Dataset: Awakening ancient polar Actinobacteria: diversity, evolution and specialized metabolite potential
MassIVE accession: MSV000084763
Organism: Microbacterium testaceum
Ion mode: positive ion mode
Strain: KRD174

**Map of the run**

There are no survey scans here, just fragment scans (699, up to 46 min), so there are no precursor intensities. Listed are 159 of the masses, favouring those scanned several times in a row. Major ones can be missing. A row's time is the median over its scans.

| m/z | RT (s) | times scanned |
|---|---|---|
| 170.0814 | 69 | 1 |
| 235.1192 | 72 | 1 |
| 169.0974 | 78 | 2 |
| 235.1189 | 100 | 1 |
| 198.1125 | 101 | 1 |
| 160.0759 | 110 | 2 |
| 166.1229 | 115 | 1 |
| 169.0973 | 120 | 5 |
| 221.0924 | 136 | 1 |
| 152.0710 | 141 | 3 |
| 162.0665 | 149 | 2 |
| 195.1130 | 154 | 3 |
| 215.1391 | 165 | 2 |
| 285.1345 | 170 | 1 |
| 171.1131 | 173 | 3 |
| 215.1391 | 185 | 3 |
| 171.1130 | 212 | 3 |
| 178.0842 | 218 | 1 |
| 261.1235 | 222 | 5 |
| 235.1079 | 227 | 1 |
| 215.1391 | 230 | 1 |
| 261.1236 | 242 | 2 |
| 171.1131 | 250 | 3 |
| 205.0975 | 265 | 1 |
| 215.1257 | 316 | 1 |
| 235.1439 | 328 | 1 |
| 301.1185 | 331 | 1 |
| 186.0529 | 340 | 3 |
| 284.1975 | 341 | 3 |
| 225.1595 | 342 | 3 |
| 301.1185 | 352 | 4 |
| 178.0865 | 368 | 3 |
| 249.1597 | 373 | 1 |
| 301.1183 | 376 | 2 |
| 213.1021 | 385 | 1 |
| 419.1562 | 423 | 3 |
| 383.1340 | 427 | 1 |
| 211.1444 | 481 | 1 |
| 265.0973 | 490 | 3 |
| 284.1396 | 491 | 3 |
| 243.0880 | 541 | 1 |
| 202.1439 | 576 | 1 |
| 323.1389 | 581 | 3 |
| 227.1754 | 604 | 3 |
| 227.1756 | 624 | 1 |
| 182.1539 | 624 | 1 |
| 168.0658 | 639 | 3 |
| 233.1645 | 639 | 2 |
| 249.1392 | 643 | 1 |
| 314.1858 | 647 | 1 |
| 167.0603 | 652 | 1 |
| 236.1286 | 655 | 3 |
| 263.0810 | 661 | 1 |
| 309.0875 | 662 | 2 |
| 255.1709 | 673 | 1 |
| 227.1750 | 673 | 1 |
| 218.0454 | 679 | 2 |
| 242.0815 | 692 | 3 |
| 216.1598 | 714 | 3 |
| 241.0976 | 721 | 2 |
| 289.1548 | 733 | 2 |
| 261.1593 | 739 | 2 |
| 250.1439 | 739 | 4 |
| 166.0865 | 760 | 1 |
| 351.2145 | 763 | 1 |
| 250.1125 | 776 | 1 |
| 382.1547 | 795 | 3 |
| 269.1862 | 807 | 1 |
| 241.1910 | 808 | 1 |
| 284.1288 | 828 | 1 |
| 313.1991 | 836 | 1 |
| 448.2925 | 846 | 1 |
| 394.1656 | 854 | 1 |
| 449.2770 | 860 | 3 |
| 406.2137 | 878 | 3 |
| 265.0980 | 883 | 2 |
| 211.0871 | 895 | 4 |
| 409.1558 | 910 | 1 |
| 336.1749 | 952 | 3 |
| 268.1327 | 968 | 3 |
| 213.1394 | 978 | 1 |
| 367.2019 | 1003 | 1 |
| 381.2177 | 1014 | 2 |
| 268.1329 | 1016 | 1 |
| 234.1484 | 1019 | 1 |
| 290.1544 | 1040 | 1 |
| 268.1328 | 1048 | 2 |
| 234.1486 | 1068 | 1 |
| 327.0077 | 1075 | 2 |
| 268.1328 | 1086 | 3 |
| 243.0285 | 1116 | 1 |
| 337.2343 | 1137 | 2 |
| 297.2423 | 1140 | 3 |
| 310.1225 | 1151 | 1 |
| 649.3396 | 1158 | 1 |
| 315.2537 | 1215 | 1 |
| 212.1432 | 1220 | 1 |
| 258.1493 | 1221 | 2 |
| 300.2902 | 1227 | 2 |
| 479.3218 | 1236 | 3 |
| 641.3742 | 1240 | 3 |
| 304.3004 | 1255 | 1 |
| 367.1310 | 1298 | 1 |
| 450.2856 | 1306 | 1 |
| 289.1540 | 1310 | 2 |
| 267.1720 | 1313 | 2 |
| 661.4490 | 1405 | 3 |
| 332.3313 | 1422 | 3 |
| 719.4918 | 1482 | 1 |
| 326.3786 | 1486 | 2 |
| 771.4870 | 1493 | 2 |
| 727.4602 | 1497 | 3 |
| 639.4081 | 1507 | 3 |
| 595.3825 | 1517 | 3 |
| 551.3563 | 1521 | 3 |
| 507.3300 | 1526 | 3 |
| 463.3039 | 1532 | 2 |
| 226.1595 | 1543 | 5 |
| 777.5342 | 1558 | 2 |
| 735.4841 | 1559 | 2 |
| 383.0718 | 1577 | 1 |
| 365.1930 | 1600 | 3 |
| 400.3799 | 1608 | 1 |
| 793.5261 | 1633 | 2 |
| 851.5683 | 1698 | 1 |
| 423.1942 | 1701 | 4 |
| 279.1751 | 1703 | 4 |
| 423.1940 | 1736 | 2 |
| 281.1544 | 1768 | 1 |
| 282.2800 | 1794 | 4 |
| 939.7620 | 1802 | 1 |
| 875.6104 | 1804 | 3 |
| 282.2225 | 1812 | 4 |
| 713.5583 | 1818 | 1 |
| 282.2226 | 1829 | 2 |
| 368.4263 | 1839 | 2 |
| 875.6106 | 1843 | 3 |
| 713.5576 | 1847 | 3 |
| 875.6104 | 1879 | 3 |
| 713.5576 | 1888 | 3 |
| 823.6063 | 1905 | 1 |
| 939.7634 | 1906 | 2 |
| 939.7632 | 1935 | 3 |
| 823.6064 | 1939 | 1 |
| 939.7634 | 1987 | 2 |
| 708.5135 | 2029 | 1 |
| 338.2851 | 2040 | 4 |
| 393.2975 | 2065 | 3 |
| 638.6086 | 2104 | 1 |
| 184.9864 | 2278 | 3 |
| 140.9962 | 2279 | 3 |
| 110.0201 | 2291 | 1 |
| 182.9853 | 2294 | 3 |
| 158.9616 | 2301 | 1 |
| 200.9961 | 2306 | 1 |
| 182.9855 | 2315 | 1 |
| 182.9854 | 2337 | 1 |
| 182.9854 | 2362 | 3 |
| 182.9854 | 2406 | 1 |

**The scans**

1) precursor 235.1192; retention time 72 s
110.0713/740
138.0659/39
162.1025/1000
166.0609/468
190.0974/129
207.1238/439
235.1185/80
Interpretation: Formula C11H14N4O2, ion [M+H]+. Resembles Cyclo(his-pro) (O=C1NC(Cc2cnc[nH]2)C(=O)N2CCCC12) but not peak for peak; possibly an isomer.
Peak formulas, by exact mass:
- 110.0713 = C5H8N3+
- 138.0659 = C6H8N3O+
- 162.1025 = C9H12N3+
- 166.0609 = C7H8N3O2+
- 190.0974 = C10H12N3O+
- 207.1238 = C10H15N4O+
- 235.1185 = C11H15N4O2+ (precursor)

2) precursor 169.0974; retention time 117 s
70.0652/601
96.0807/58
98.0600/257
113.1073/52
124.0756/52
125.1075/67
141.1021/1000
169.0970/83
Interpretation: Tentatively Cyclo(-Ala-Pro), CC1N=C(O)C2CCCN2C1=O (C8H12N2O2, [M+H]+). Class: Carboxylic acids and derivatives.
Candidates for C8H12N2O2 [M+H]+, with the chance of each:
- 0.68 Cyclo(-Ala-Pro), CC1N=C(O)C2CCCN2C1=O
- 0.03 CC1C(=O)NC(=O)C2CCCN12
- 0.29 not listed
Peak formulas, by exact mass:
- 70.0652 = C4H8N+
- 96.0807 = C6H10N+
- 98.0600 = C5H8NO+
- 113.1073 = C6H13N2+
- 124.0756 = C7H10NO+
- 125.1075 = C7H13N2+
- 141.1021 = C7H13N2O+
- 169.0970 = C8H13N2O2+ (precursor)

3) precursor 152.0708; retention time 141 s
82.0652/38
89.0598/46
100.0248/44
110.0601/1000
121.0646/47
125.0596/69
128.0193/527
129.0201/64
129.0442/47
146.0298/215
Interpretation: C8H10NO2+; most likely C8H9NO2 as [M+H]+. No structure assigned.
Candidates for C8H9NO2 [M+H]+, with the chance of each:
- 0.12 Acetaminophen, CC(=O)Nc1ccc(O)cc1
- 0.03 3-Acetamidophenol, CC(=O)Nc1cccc(O)c1
- 0.85 not listed
Peak formulas, by exact mass:
- 110.0601 = C6H8NO+
- 125.0596 = C7H9O2+

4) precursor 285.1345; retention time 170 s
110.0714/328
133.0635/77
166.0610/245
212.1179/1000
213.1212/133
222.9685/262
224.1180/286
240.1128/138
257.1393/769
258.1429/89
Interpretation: [M+H]+ of C15H16N4O2; a weak lead is CYCLO(-HIS-PHE), O=C1NC(Cc2cnc[nH]2)C(=O)NC1Cc1ccccc1 or something close to it. Class: Carboxylic acids and derivatives.
Peak formulas, by exact mass:
- 110.0714 = C5H8N3+
- 166.0610 = C7H8N3O2+
- 212.1179 = C13H14N3+
- 224.1180 = C14H14N3+
- 240.1128 = C14H14N3O+
- 257.1393 = C14H17N4O+

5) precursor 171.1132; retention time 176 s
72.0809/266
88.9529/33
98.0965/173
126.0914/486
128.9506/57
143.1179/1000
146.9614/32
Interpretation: C8H15N2O2+; most likely C8H14N2O2 as [M+H]+. No structure assigned. Class: Carboxylic acids and derivatives.
Candidates for C8H14N2O2 [M+H]+, with the chance of each:
- 0.43 2-methyl-5-propan-2-yl-2,5-dihydropyrazine-3,6-diol, CC1N=C(O)C(C(C)C)N=C1O
- 0.05 3-ethyl-3,6-dimethylpiperazine-2,5-dione, CCC1(C)NC(=O)C(C)NC1=O
- 0.52 not listed
Peak formulas, by exact mass:
- 72.0809 = C4H10N+
- 98.0965 = C6H12N+
- 126.0914 = C7H12NO+
- 143.1179 = C7H15N2O+

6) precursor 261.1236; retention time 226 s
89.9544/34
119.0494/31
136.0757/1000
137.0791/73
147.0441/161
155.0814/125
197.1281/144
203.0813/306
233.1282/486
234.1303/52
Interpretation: [M+H]+ of C14H16N2O3; probably cyclo(tyrosyl-prolyl), O=C1NC(Cc2ccc(O)cc2)C(=O)N2CCCC12 or a near isomer. Class: Carboxylic acids and derivatives.
Peak formulas, by exact mass:
- 136.0757 = C8H10NO+
- 147.0441 = C9H7O2+
- 155.0814 = C7H11N2O2+
- 203.0813 = C11H11N2O2+
- 233.1282 = C13H17N2O2+

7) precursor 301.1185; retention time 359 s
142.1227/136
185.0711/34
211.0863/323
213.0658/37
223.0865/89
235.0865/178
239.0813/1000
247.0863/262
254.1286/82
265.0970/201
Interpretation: Tentatively 3,4,5-trihydroxy-1-(9H-pyrido[3,4-b]indol-1-yl)pentan-1-one, O=C(CC(O)C(O)CO)c1nccc2c1[nH]c1ccccc12 (C16H16N2O4, [M+H]+). Class: Harmala alkaloids.
Candidates for C16H16N2O4 [M+H]+, with the chance of each:
- 0.54 3,4,5-trihydroxy-1-(9H-pyrido[3,4-b]indol-1-yl)pentan-1-one, O=C(CC(O)C(O)CO)c1nccc2c1[nH]c1ccccc12
- 0.08 3,4,5-trihydroxy-2-(9H-pyrido[3,4-b]indol-1-yl)pentanal, O=CC(c1nccc2c1[nH]c1ccccc12)C(O)C(O)CO
- 0.38 not listed
Peak formulas, by exact mass:
- 211.0863 = C13H11N2O+
- 223.0865 = C14H11N2O+
- 235.0865 = C15H11N2O+
- 239.0813 = C14H11N2O2+
- 247.0863 = C16H11N2O+
- 265.0970 = C16H13N2O2+

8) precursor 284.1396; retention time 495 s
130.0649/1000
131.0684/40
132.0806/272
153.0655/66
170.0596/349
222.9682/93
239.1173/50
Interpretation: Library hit: cyclo(L-Trp-L-Pro); C16H17N3O2; [M+H]+; O=C1NC(Cc2c[nH]c3ccccc23)C(=O)N2CCCC12. Class: Organic acids and derivatives > Carboxylic acids and derivatives.
Peak formulas, by exact mass:
- 130.0649 = C9H8N+ indolylmethyl (quinolinium)
- 132.0806 = C9H10N+
- 153.0655 = C7H9N2O2+
- 170.0596 = C11H8NO+

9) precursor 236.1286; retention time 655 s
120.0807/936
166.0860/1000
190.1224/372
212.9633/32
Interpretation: Tentatively Phe-C4:0, CCCC(=O)NC(Cc1ccccc1)C(=O)O (C13H17NO3, [M+H]+). Class: Carboxylic acids and derivatives.
Candidates for C13H17NO3 [M+H]+, with the chance of each:
- 0.53 Phe-C4:0, CCCC(=O)NC(Cc1ccccc1)C(=O)O
- 0.18 2-(2-methylpropanoylamino)-3-phenylpropanoic acid, CC(C)C(=O)NC(Cc1ccccc1)C(=O)O
- 0.29 not listed
Peak formulas, by exact mass:
- 120.0807 = C8H10N+
- 166.0860 = C9H12NO2+
- 190.1224 = C12H16NO+

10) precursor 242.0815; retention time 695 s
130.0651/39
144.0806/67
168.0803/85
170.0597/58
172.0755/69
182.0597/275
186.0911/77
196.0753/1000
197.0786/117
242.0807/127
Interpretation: Best formula C14H11NO3 as [M+H]+; not identified further.
Peak formulas, by exact mass:
- 144.0806 = C10H10N+
- 168.0803 = C12H10N+
- 170.0597 = C11H8NO+
- 172.0755 = C11H10NO+
- 182.0597 = C12H8NO+
- 186.0911 = C12H12NO+
- 196.0753 = C13H10NO+
- 242.0807 = C14H12NO3+ (precursor)

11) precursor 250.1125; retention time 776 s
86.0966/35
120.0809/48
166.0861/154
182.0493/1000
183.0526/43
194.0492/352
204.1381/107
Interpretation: Tentatively N-(3-methylbut-2-enyl)-2-methylsulfanyl-7H-purin-6-amine, CSc1nc(NCC=C(C)C)c2[nH]cnc2n1 (C11H15N5S, [M+H]+).
Candidates for C11H15N5S [M+H]+, with the chance of each:
- 0.58 N-(3-methylbut-2-enyl)-2-methylsulfanyl-7H-purin-6-amine, CSc1nc(NCC=C(C)C)c2[nH]cnc2n1
- 0.42 not listed
Peak formulas, by exact mass:
- 120.0809 = C8H10N+
- 182.0493 = C6H8N5S+
- 194.0492 = C7H8N5S+
- 204.1381 = C11H16N4+•

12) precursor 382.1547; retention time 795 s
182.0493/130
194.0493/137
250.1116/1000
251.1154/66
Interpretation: [M+H]+ of C16H23N5O4S, probably CSc1nc(NCC=C(C)C)c2ncn(C3OC(CO)C(O)C3O)c2n1.
Candidates for C16H23N5O4S [M+H]+, with the chance of each:
- 0.74 CSc1nc(NCC=C(C)C)c2ncn(C3OC(CO)C(O)C3O)c2n1
- 0.26 not listed

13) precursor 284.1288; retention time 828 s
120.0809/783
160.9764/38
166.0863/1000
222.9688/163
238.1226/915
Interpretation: [M+H]+ of C17H17NO3, probably O=C(Cc1ccccc1)NC(Cc1ccccc1)C(=O)O. Class: Carboxylic acids and derivatives.
Candidates for C17H17NO3 [M+H]+, with the chance of each:
- 0.88 O=C(Cc1ccccc1)NC(Cc1ccccc1)C(=O)O
- 0.12 not listed
Peak formulas, by exact mass:
- 120.0809 = C8H10N+ phenylalanine immonium
- 166.0863 = C9H12NO2+
- 238.1226 = C16H16NO+

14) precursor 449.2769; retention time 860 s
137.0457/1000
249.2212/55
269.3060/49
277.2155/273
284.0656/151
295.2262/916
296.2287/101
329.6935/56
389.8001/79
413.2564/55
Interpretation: C23H37N4O5+; most likely C23H36N4O5 as [M+H]+. No structure assigned.
Peak formulas, by exact mass:
- 137.0457 = C5H5N4O+
- 249.2212 = C17H29O+
- 277.2155 = C16H27N3O+•
- 413.2564 = C23H33N4O3+

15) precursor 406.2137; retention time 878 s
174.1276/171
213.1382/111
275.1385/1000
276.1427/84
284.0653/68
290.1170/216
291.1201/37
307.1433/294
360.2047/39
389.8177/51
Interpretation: C24H28N3O3+; most likely C24H27N3O3 as [M+H]+. No structure assigned.
Candidates for C24H27N3O3 [M+H]+, with the chance of each:
- 0.16 CC(C)C(NC(=O)C1Cc2c([nH]c3ccccc23)C(Cc2ccccc2)N1)C(=O)O (in silico)
- 0.03 CC(C)C1NC(C(=O)NC(Cc2ccccc2)C(=O)O)Cc2c1[nH]c1ccccc21 (in silico)
- 0.81 not listed
Peak formulas, by exact mass:
- 174.1276 = C12H16N+
- 213.1382 = C14H17N2+
- 275.1385 = C15H19N2O3+
- 290.1170 = C19H16NO2+

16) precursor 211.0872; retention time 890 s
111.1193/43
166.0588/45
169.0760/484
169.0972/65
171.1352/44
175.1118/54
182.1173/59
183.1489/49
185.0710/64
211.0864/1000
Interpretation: C13H11N2O+; most likely C13H10N2O as [M+H]+. No structure assigned.
Candidates for C13H10N2O [M+H]+, with the chance of each:
- 0.11 1-acetyl beta carboline, CC(=O)c1nccc2c1[nH]c1ccccc12
- 0.89 not listed
Peak formulas, by exact mass:
- 169.0760 = C11H9N2+
- 185.0710 = C11H9N2O+
- 211.0864 = C13H11N2O+ (precursor)

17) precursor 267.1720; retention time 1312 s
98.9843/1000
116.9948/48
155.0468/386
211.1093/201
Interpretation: [M+H]+ of C12H27O4P, probably Tributyl phosphate, CCCCOP(=O)(OCCCC)OCCCC. Class: Organic phosphoric acids and derivatives.
Candidates for C12H27O4P [M+H]+, with the chance of each:
- 0.89 Tributyl phosphate, CCCCOP(=O)(OCCCC)OCCCC
- 0.11 not listed
Peak formulas, by exact mass:
- 98.9843 = H4O4P+
- 155.0468 = C4H12O4P+
- 211.1093 = C8H20O4P+

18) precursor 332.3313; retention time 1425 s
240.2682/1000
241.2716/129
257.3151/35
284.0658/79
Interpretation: [M]+ of C23H42N; probably Benzyl-dimethyl-tetradecylammonium, CCCCCCCCCCCCCC[N+](C)(C)Cc1ccccc1 or a near isomer. A better scan would help confirm this.
Peak formulas, by exact mass:
- 240.2682 = C16H34N+

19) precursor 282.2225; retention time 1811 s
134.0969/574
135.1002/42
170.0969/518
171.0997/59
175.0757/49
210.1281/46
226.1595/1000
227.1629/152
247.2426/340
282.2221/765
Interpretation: C20H28N+; most likely C20H27N as [M+H]+. No structure assigned.
Candidates for C20H27N [M+H]+, with the chance of each:
- 0.29 DBDPA, CC(C)(C)c1ccc(Nc2ccc(C(C)(C)C)cc2)cc1
- 0.71 not listed
Peak formulas, by exact mass:
- 134.0969 = C9H12N+
- 170.0969 = C12H12N+
- 210.1281 = C15H16N+
- 226.1595 = C16H20N+
- 282.2221 = C20H28N+ (precursor)

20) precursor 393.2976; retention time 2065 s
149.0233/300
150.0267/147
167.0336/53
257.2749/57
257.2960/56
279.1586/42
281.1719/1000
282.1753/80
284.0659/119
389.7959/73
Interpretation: Tentatively Di(2-ethylhexyl) adipate, CCCCC(CC)COC(=O)CCCCC(=O)OCC(CC)CCCC (C22H42O4, [M+Na]+). A better scan would help confirm this.
Candidates for C22H42O4 [M+Na]+, with the chance of each:
- 0.55 Di(2-ethylhexyl) adipate, CCCCC(CC)COC(=O)CCCCC(=O)OCC(CC)CCCC
- 0.05 Dioctyl adipate, CCCCCCCCOC(=O)CCCCC(=O)OCCCCCCCC
- 0.03 bis(6-methylheptyl) hexanedioate, CC(C)CCCCCOC(=O)CCCCC(=O)OCCCCCC(C)C
- 0.37 not listed
Peak formulas, by exact mass:
- 281.1719 = C14H26NaO4+

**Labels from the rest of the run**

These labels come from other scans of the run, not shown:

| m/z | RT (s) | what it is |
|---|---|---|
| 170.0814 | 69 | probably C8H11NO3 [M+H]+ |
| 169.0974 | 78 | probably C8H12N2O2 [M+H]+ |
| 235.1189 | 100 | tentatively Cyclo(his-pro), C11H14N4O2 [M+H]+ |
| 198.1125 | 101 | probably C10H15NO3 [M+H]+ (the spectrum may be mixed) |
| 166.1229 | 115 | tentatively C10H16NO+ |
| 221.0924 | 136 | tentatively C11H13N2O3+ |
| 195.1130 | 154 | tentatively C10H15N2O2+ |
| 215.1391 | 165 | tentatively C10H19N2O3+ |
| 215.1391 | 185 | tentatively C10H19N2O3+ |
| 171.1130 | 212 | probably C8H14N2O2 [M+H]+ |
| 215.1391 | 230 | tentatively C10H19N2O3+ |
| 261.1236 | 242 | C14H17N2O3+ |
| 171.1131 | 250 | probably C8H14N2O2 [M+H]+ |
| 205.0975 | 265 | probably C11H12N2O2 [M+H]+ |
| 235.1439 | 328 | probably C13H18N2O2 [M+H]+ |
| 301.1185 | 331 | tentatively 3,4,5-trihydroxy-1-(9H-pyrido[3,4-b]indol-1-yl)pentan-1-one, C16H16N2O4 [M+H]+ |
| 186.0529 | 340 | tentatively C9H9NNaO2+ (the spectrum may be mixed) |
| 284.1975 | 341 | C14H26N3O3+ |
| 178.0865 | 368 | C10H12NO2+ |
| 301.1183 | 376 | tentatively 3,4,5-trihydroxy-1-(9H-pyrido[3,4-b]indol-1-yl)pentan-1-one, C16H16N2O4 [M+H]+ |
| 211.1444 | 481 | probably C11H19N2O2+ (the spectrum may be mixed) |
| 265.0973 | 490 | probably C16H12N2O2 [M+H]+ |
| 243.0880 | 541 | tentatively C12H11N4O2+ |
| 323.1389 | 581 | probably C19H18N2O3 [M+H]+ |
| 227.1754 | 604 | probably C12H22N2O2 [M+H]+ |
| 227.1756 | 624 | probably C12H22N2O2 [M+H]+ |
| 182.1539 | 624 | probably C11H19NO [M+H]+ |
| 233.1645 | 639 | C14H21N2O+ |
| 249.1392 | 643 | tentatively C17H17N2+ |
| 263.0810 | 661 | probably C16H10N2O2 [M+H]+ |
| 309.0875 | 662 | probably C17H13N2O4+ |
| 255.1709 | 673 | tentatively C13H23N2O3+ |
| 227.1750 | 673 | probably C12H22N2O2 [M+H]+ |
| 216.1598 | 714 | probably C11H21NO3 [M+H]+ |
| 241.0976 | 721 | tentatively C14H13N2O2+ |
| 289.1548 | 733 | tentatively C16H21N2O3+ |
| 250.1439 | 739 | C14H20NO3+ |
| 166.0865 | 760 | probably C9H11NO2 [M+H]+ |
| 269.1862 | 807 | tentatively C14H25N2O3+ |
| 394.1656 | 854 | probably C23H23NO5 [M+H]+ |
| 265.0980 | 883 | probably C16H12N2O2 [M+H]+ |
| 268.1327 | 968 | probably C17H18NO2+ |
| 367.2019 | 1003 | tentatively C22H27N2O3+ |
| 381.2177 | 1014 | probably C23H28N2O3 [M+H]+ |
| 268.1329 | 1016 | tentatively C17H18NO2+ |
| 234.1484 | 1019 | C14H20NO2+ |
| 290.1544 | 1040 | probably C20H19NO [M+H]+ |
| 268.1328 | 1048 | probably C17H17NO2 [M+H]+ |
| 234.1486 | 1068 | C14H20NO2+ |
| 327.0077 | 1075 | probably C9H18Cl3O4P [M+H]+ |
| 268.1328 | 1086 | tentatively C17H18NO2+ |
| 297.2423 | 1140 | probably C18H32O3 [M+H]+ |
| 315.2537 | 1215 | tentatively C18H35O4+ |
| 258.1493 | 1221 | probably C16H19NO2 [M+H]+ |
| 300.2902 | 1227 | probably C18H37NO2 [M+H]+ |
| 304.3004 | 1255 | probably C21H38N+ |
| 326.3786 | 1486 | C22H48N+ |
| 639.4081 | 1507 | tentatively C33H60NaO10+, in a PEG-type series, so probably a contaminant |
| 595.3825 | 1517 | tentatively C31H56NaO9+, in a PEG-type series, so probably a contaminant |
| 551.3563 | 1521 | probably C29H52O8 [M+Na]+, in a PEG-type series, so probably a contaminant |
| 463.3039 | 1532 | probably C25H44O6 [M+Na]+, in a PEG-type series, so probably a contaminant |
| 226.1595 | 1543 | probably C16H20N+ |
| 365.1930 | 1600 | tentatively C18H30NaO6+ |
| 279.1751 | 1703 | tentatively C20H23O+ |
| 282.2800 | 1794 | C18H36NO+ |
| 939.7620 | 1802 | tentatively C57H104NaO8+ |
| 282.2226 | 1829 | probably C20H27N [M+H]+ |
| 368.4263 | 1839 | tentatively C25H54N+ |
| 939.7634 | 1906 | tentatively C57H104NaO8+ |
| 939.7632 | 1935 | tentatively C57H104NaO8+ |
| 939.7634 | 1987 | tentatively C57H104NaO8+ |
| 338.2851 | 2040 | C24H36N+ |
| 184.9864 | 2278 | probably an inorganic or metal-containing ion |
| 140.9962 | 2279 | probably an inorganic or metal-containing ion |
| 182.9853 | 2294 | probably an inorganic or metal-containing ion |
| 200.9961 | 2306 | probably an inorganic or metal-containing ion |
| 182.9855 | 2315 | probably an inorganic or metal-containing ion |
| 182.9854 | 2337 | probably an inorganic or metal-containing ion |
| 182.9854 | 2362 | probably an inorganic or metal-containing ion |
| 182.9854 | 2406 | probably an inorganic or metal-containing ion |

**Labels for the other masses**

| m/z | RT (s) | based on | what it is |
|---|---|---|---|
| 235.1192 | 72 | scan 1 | tentatively Cyclo(his-pro) or an isomer, C11H14N4O2 [M+H]+ |
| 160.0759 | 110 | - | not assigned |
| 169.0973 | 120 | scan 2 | tentatively Cyclo(-Ala-Pro), C8H12N2O2 [M+H]+ |
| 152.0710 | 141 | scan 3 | probably C8H9NO2 [M+H]+ |
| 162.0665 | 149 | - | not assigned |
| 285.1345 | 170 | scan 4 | tentatively CYCLO(-HIS-PHE) or an isomer, C15H16N4O2 [M+H]+ |
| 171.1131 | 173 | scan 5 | probably C8H14N2O2 [M+H]+ |
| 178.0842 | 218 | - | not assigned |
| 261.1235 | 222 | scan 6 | likely cyclo(tyrosyl-prolyl) or an isomer, C14H16N2O3 [M+H]+ |
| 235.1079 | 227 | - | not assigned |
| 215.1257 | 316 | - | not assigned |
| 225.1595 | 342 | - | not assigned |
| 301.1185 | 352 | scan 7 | tentatively 3,4,5-trihydroxy-1-(9H-pyrido[3,4-b]indol-1-yl)pentan-1-one, C16H16N2O4 [M+H]+ |
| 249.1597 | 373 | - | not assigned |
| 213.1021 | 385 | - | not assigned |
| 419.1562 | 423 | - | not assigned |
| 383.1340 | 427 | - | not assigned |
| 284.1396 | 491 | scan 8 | putatively cyclo(L-Trp-L-Pro), C16H17N3O2 [M+H]+ |
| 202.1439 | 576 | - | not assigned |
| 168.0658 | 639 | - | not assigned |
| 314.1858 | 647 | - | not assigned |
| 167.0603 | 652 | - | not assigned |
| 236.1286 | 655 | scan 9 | tentatively Phe-C4:0, C13H17NO3 [M+H]+ |
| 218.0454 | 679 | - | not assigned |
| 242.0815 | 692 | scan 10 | probably C14H11NO3 [M+H]+ |
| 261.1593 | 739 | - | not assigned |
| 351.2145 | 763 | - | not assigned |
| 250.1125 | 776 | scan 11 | tentatively N-(3-methylbut-2-enyl)-2-methylsulfanyl-7H-purin-6-amine, C11H15N5S [M+H]+ |
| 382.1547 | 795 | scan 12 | likely CSc1nc(NCC=C(C)C)c2ncn(C3OC(CO)C(O)C3O)c2n1, C16H23N5O4S [M+H]+ |
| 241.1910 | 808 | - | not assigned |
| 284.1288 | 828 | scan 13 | likely O=C(Cc1ccccc1)NC(Cc1ccccc1)C(=O)O, C17H17NO3 [M+H]+ |
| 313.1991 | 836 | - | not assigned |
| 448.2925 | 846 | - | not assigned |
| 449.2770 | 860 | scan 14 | probably C23H36N4O5 [M+H]+ |
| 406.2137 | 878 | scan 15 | probably C24H27N3O3 [M+H]+ |
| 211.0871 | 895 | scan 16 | probably C13H10N2O [M+H]+ |
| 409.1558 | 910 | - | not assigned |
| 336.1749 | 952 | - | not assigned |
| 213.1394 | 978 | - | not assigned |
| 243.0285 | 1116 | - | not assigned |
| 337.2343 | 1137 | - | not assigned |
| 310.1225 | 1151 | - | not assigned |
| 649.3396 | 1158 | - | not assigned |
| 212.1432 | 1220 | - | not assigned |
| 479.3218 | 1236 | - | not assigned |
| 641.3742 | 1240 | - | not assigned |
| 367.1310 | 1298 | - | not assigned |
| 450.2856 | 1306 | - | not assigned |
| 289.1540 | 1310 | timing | probably [M+Na]+ of the molecule that gives 267.1720 (likely Tributyl phosphate), usually a lab contaminant |
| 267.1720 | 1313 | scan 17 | likely Tributyl phosphate, C12H27O4P [M+H]+, usually a lab contaminant |
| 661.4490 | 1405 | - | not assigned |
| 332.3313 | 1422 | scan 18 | likely Benzyl-dimethyl-tetradecylammonium or an isomer, C23H42N [M]+, usually a lab contaminant |
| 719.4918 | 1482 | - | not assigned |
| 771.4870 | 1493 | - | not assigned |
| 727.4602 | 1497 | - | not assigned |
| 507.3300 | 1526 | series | likely an ethoxylated polymer, in a series with steps of C2H4O |
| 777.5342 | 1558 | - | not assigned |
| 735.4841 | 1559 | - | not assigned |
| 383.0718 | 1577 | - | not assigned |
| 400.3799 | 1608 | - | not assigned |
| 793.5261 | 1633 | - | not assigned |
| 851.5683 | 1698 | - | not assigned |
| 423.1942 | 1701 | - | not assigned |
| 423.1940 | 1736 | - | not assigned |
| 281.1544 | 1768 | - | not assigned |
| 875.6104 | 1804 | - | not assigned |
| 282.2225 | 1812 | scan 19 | probably C20H27N [M+H]+ |
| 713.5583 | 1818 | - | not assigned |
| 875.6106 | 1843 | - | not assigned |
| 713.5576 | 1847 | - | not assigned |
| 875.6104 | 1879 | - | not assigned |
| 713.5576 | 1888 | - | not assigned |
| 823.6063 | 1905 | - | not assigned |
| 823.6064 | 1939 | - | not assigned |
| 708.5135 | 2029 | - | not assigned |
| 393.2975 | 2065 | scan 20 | tentatively Di(2-ethylhexyl) adipate, C22H42O4 [M+Na]+, usually a lab contaminant |
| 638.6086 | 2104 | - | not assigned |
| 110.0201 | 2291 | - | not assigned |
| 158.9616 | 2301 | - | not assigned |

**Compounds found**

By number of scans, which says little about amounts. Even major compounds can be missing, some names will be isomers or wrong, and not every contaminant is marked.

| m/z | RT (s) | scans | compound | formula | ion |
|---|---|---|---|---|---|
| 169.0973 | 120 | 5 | tentatively Cyclo(-Ala-Pro) | C8H12N2O2 | [M+H]+ |
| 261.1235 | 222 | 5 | likely cyclo(tyrosyl-prolyl) or an isomer | C14H16N2O3 | [M+H]+ |
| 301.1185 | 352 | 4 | tentatively 3,4,5-trihydroxy-1-(9H-pyrido[3,4-b]indol-1-yl)pentan-1-one | C16H16N2O4 | [M+H]+ |
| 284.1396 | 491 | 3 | putatively cyclo(L-Trp-L-Pro) | C16H17N3O2 | [M+H]+ |
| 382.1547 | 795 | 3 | likely CSc1nc(NCC=C(C)C)c2ncn(C3OC(CO)C(O)C3O)c2n1 | C16H23N5O4S | [M+H]+ |
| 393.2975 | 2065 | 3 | tentatively Di(2-ethylhexyl) adipate, usually a lab contaminant | C22H42O4 | [M+Na]+ |
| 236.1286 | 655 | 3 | tentatively Phe-C4:0 | C13H17NO3 | [M+H]+ |
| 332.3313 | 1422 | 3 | likely Benzyl-dimethyl-tetradecylammonium or an isomer, usually a lab contaminant | C23H42N | [M]+ |
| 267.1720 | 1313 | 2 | likely Tributyl phosphate, usually a lab contaminant | C12H27O4P | [M+H]+ |
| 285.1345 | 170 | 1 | tentatively CYCLO(-HIS-PHE) or an isomer | C15H16N4O2 | [M+H]+ |
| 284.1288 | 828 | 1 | likely O=C(Cc1ccccc1)NC(Cc1ccccc1)C(=O)O | C17H17NO3 | [M+H]+ |
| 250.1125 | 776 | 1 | tentatively N-(3-methylbut-2-enyl)-2-methylsulfanyl-7H-purin-6-amine | C11H15N5S | [M+H]+ |
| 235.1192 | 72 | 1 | tentatively Cyclo(his-pro) or an isomer | C11H14N4O2 | [M+H]+ |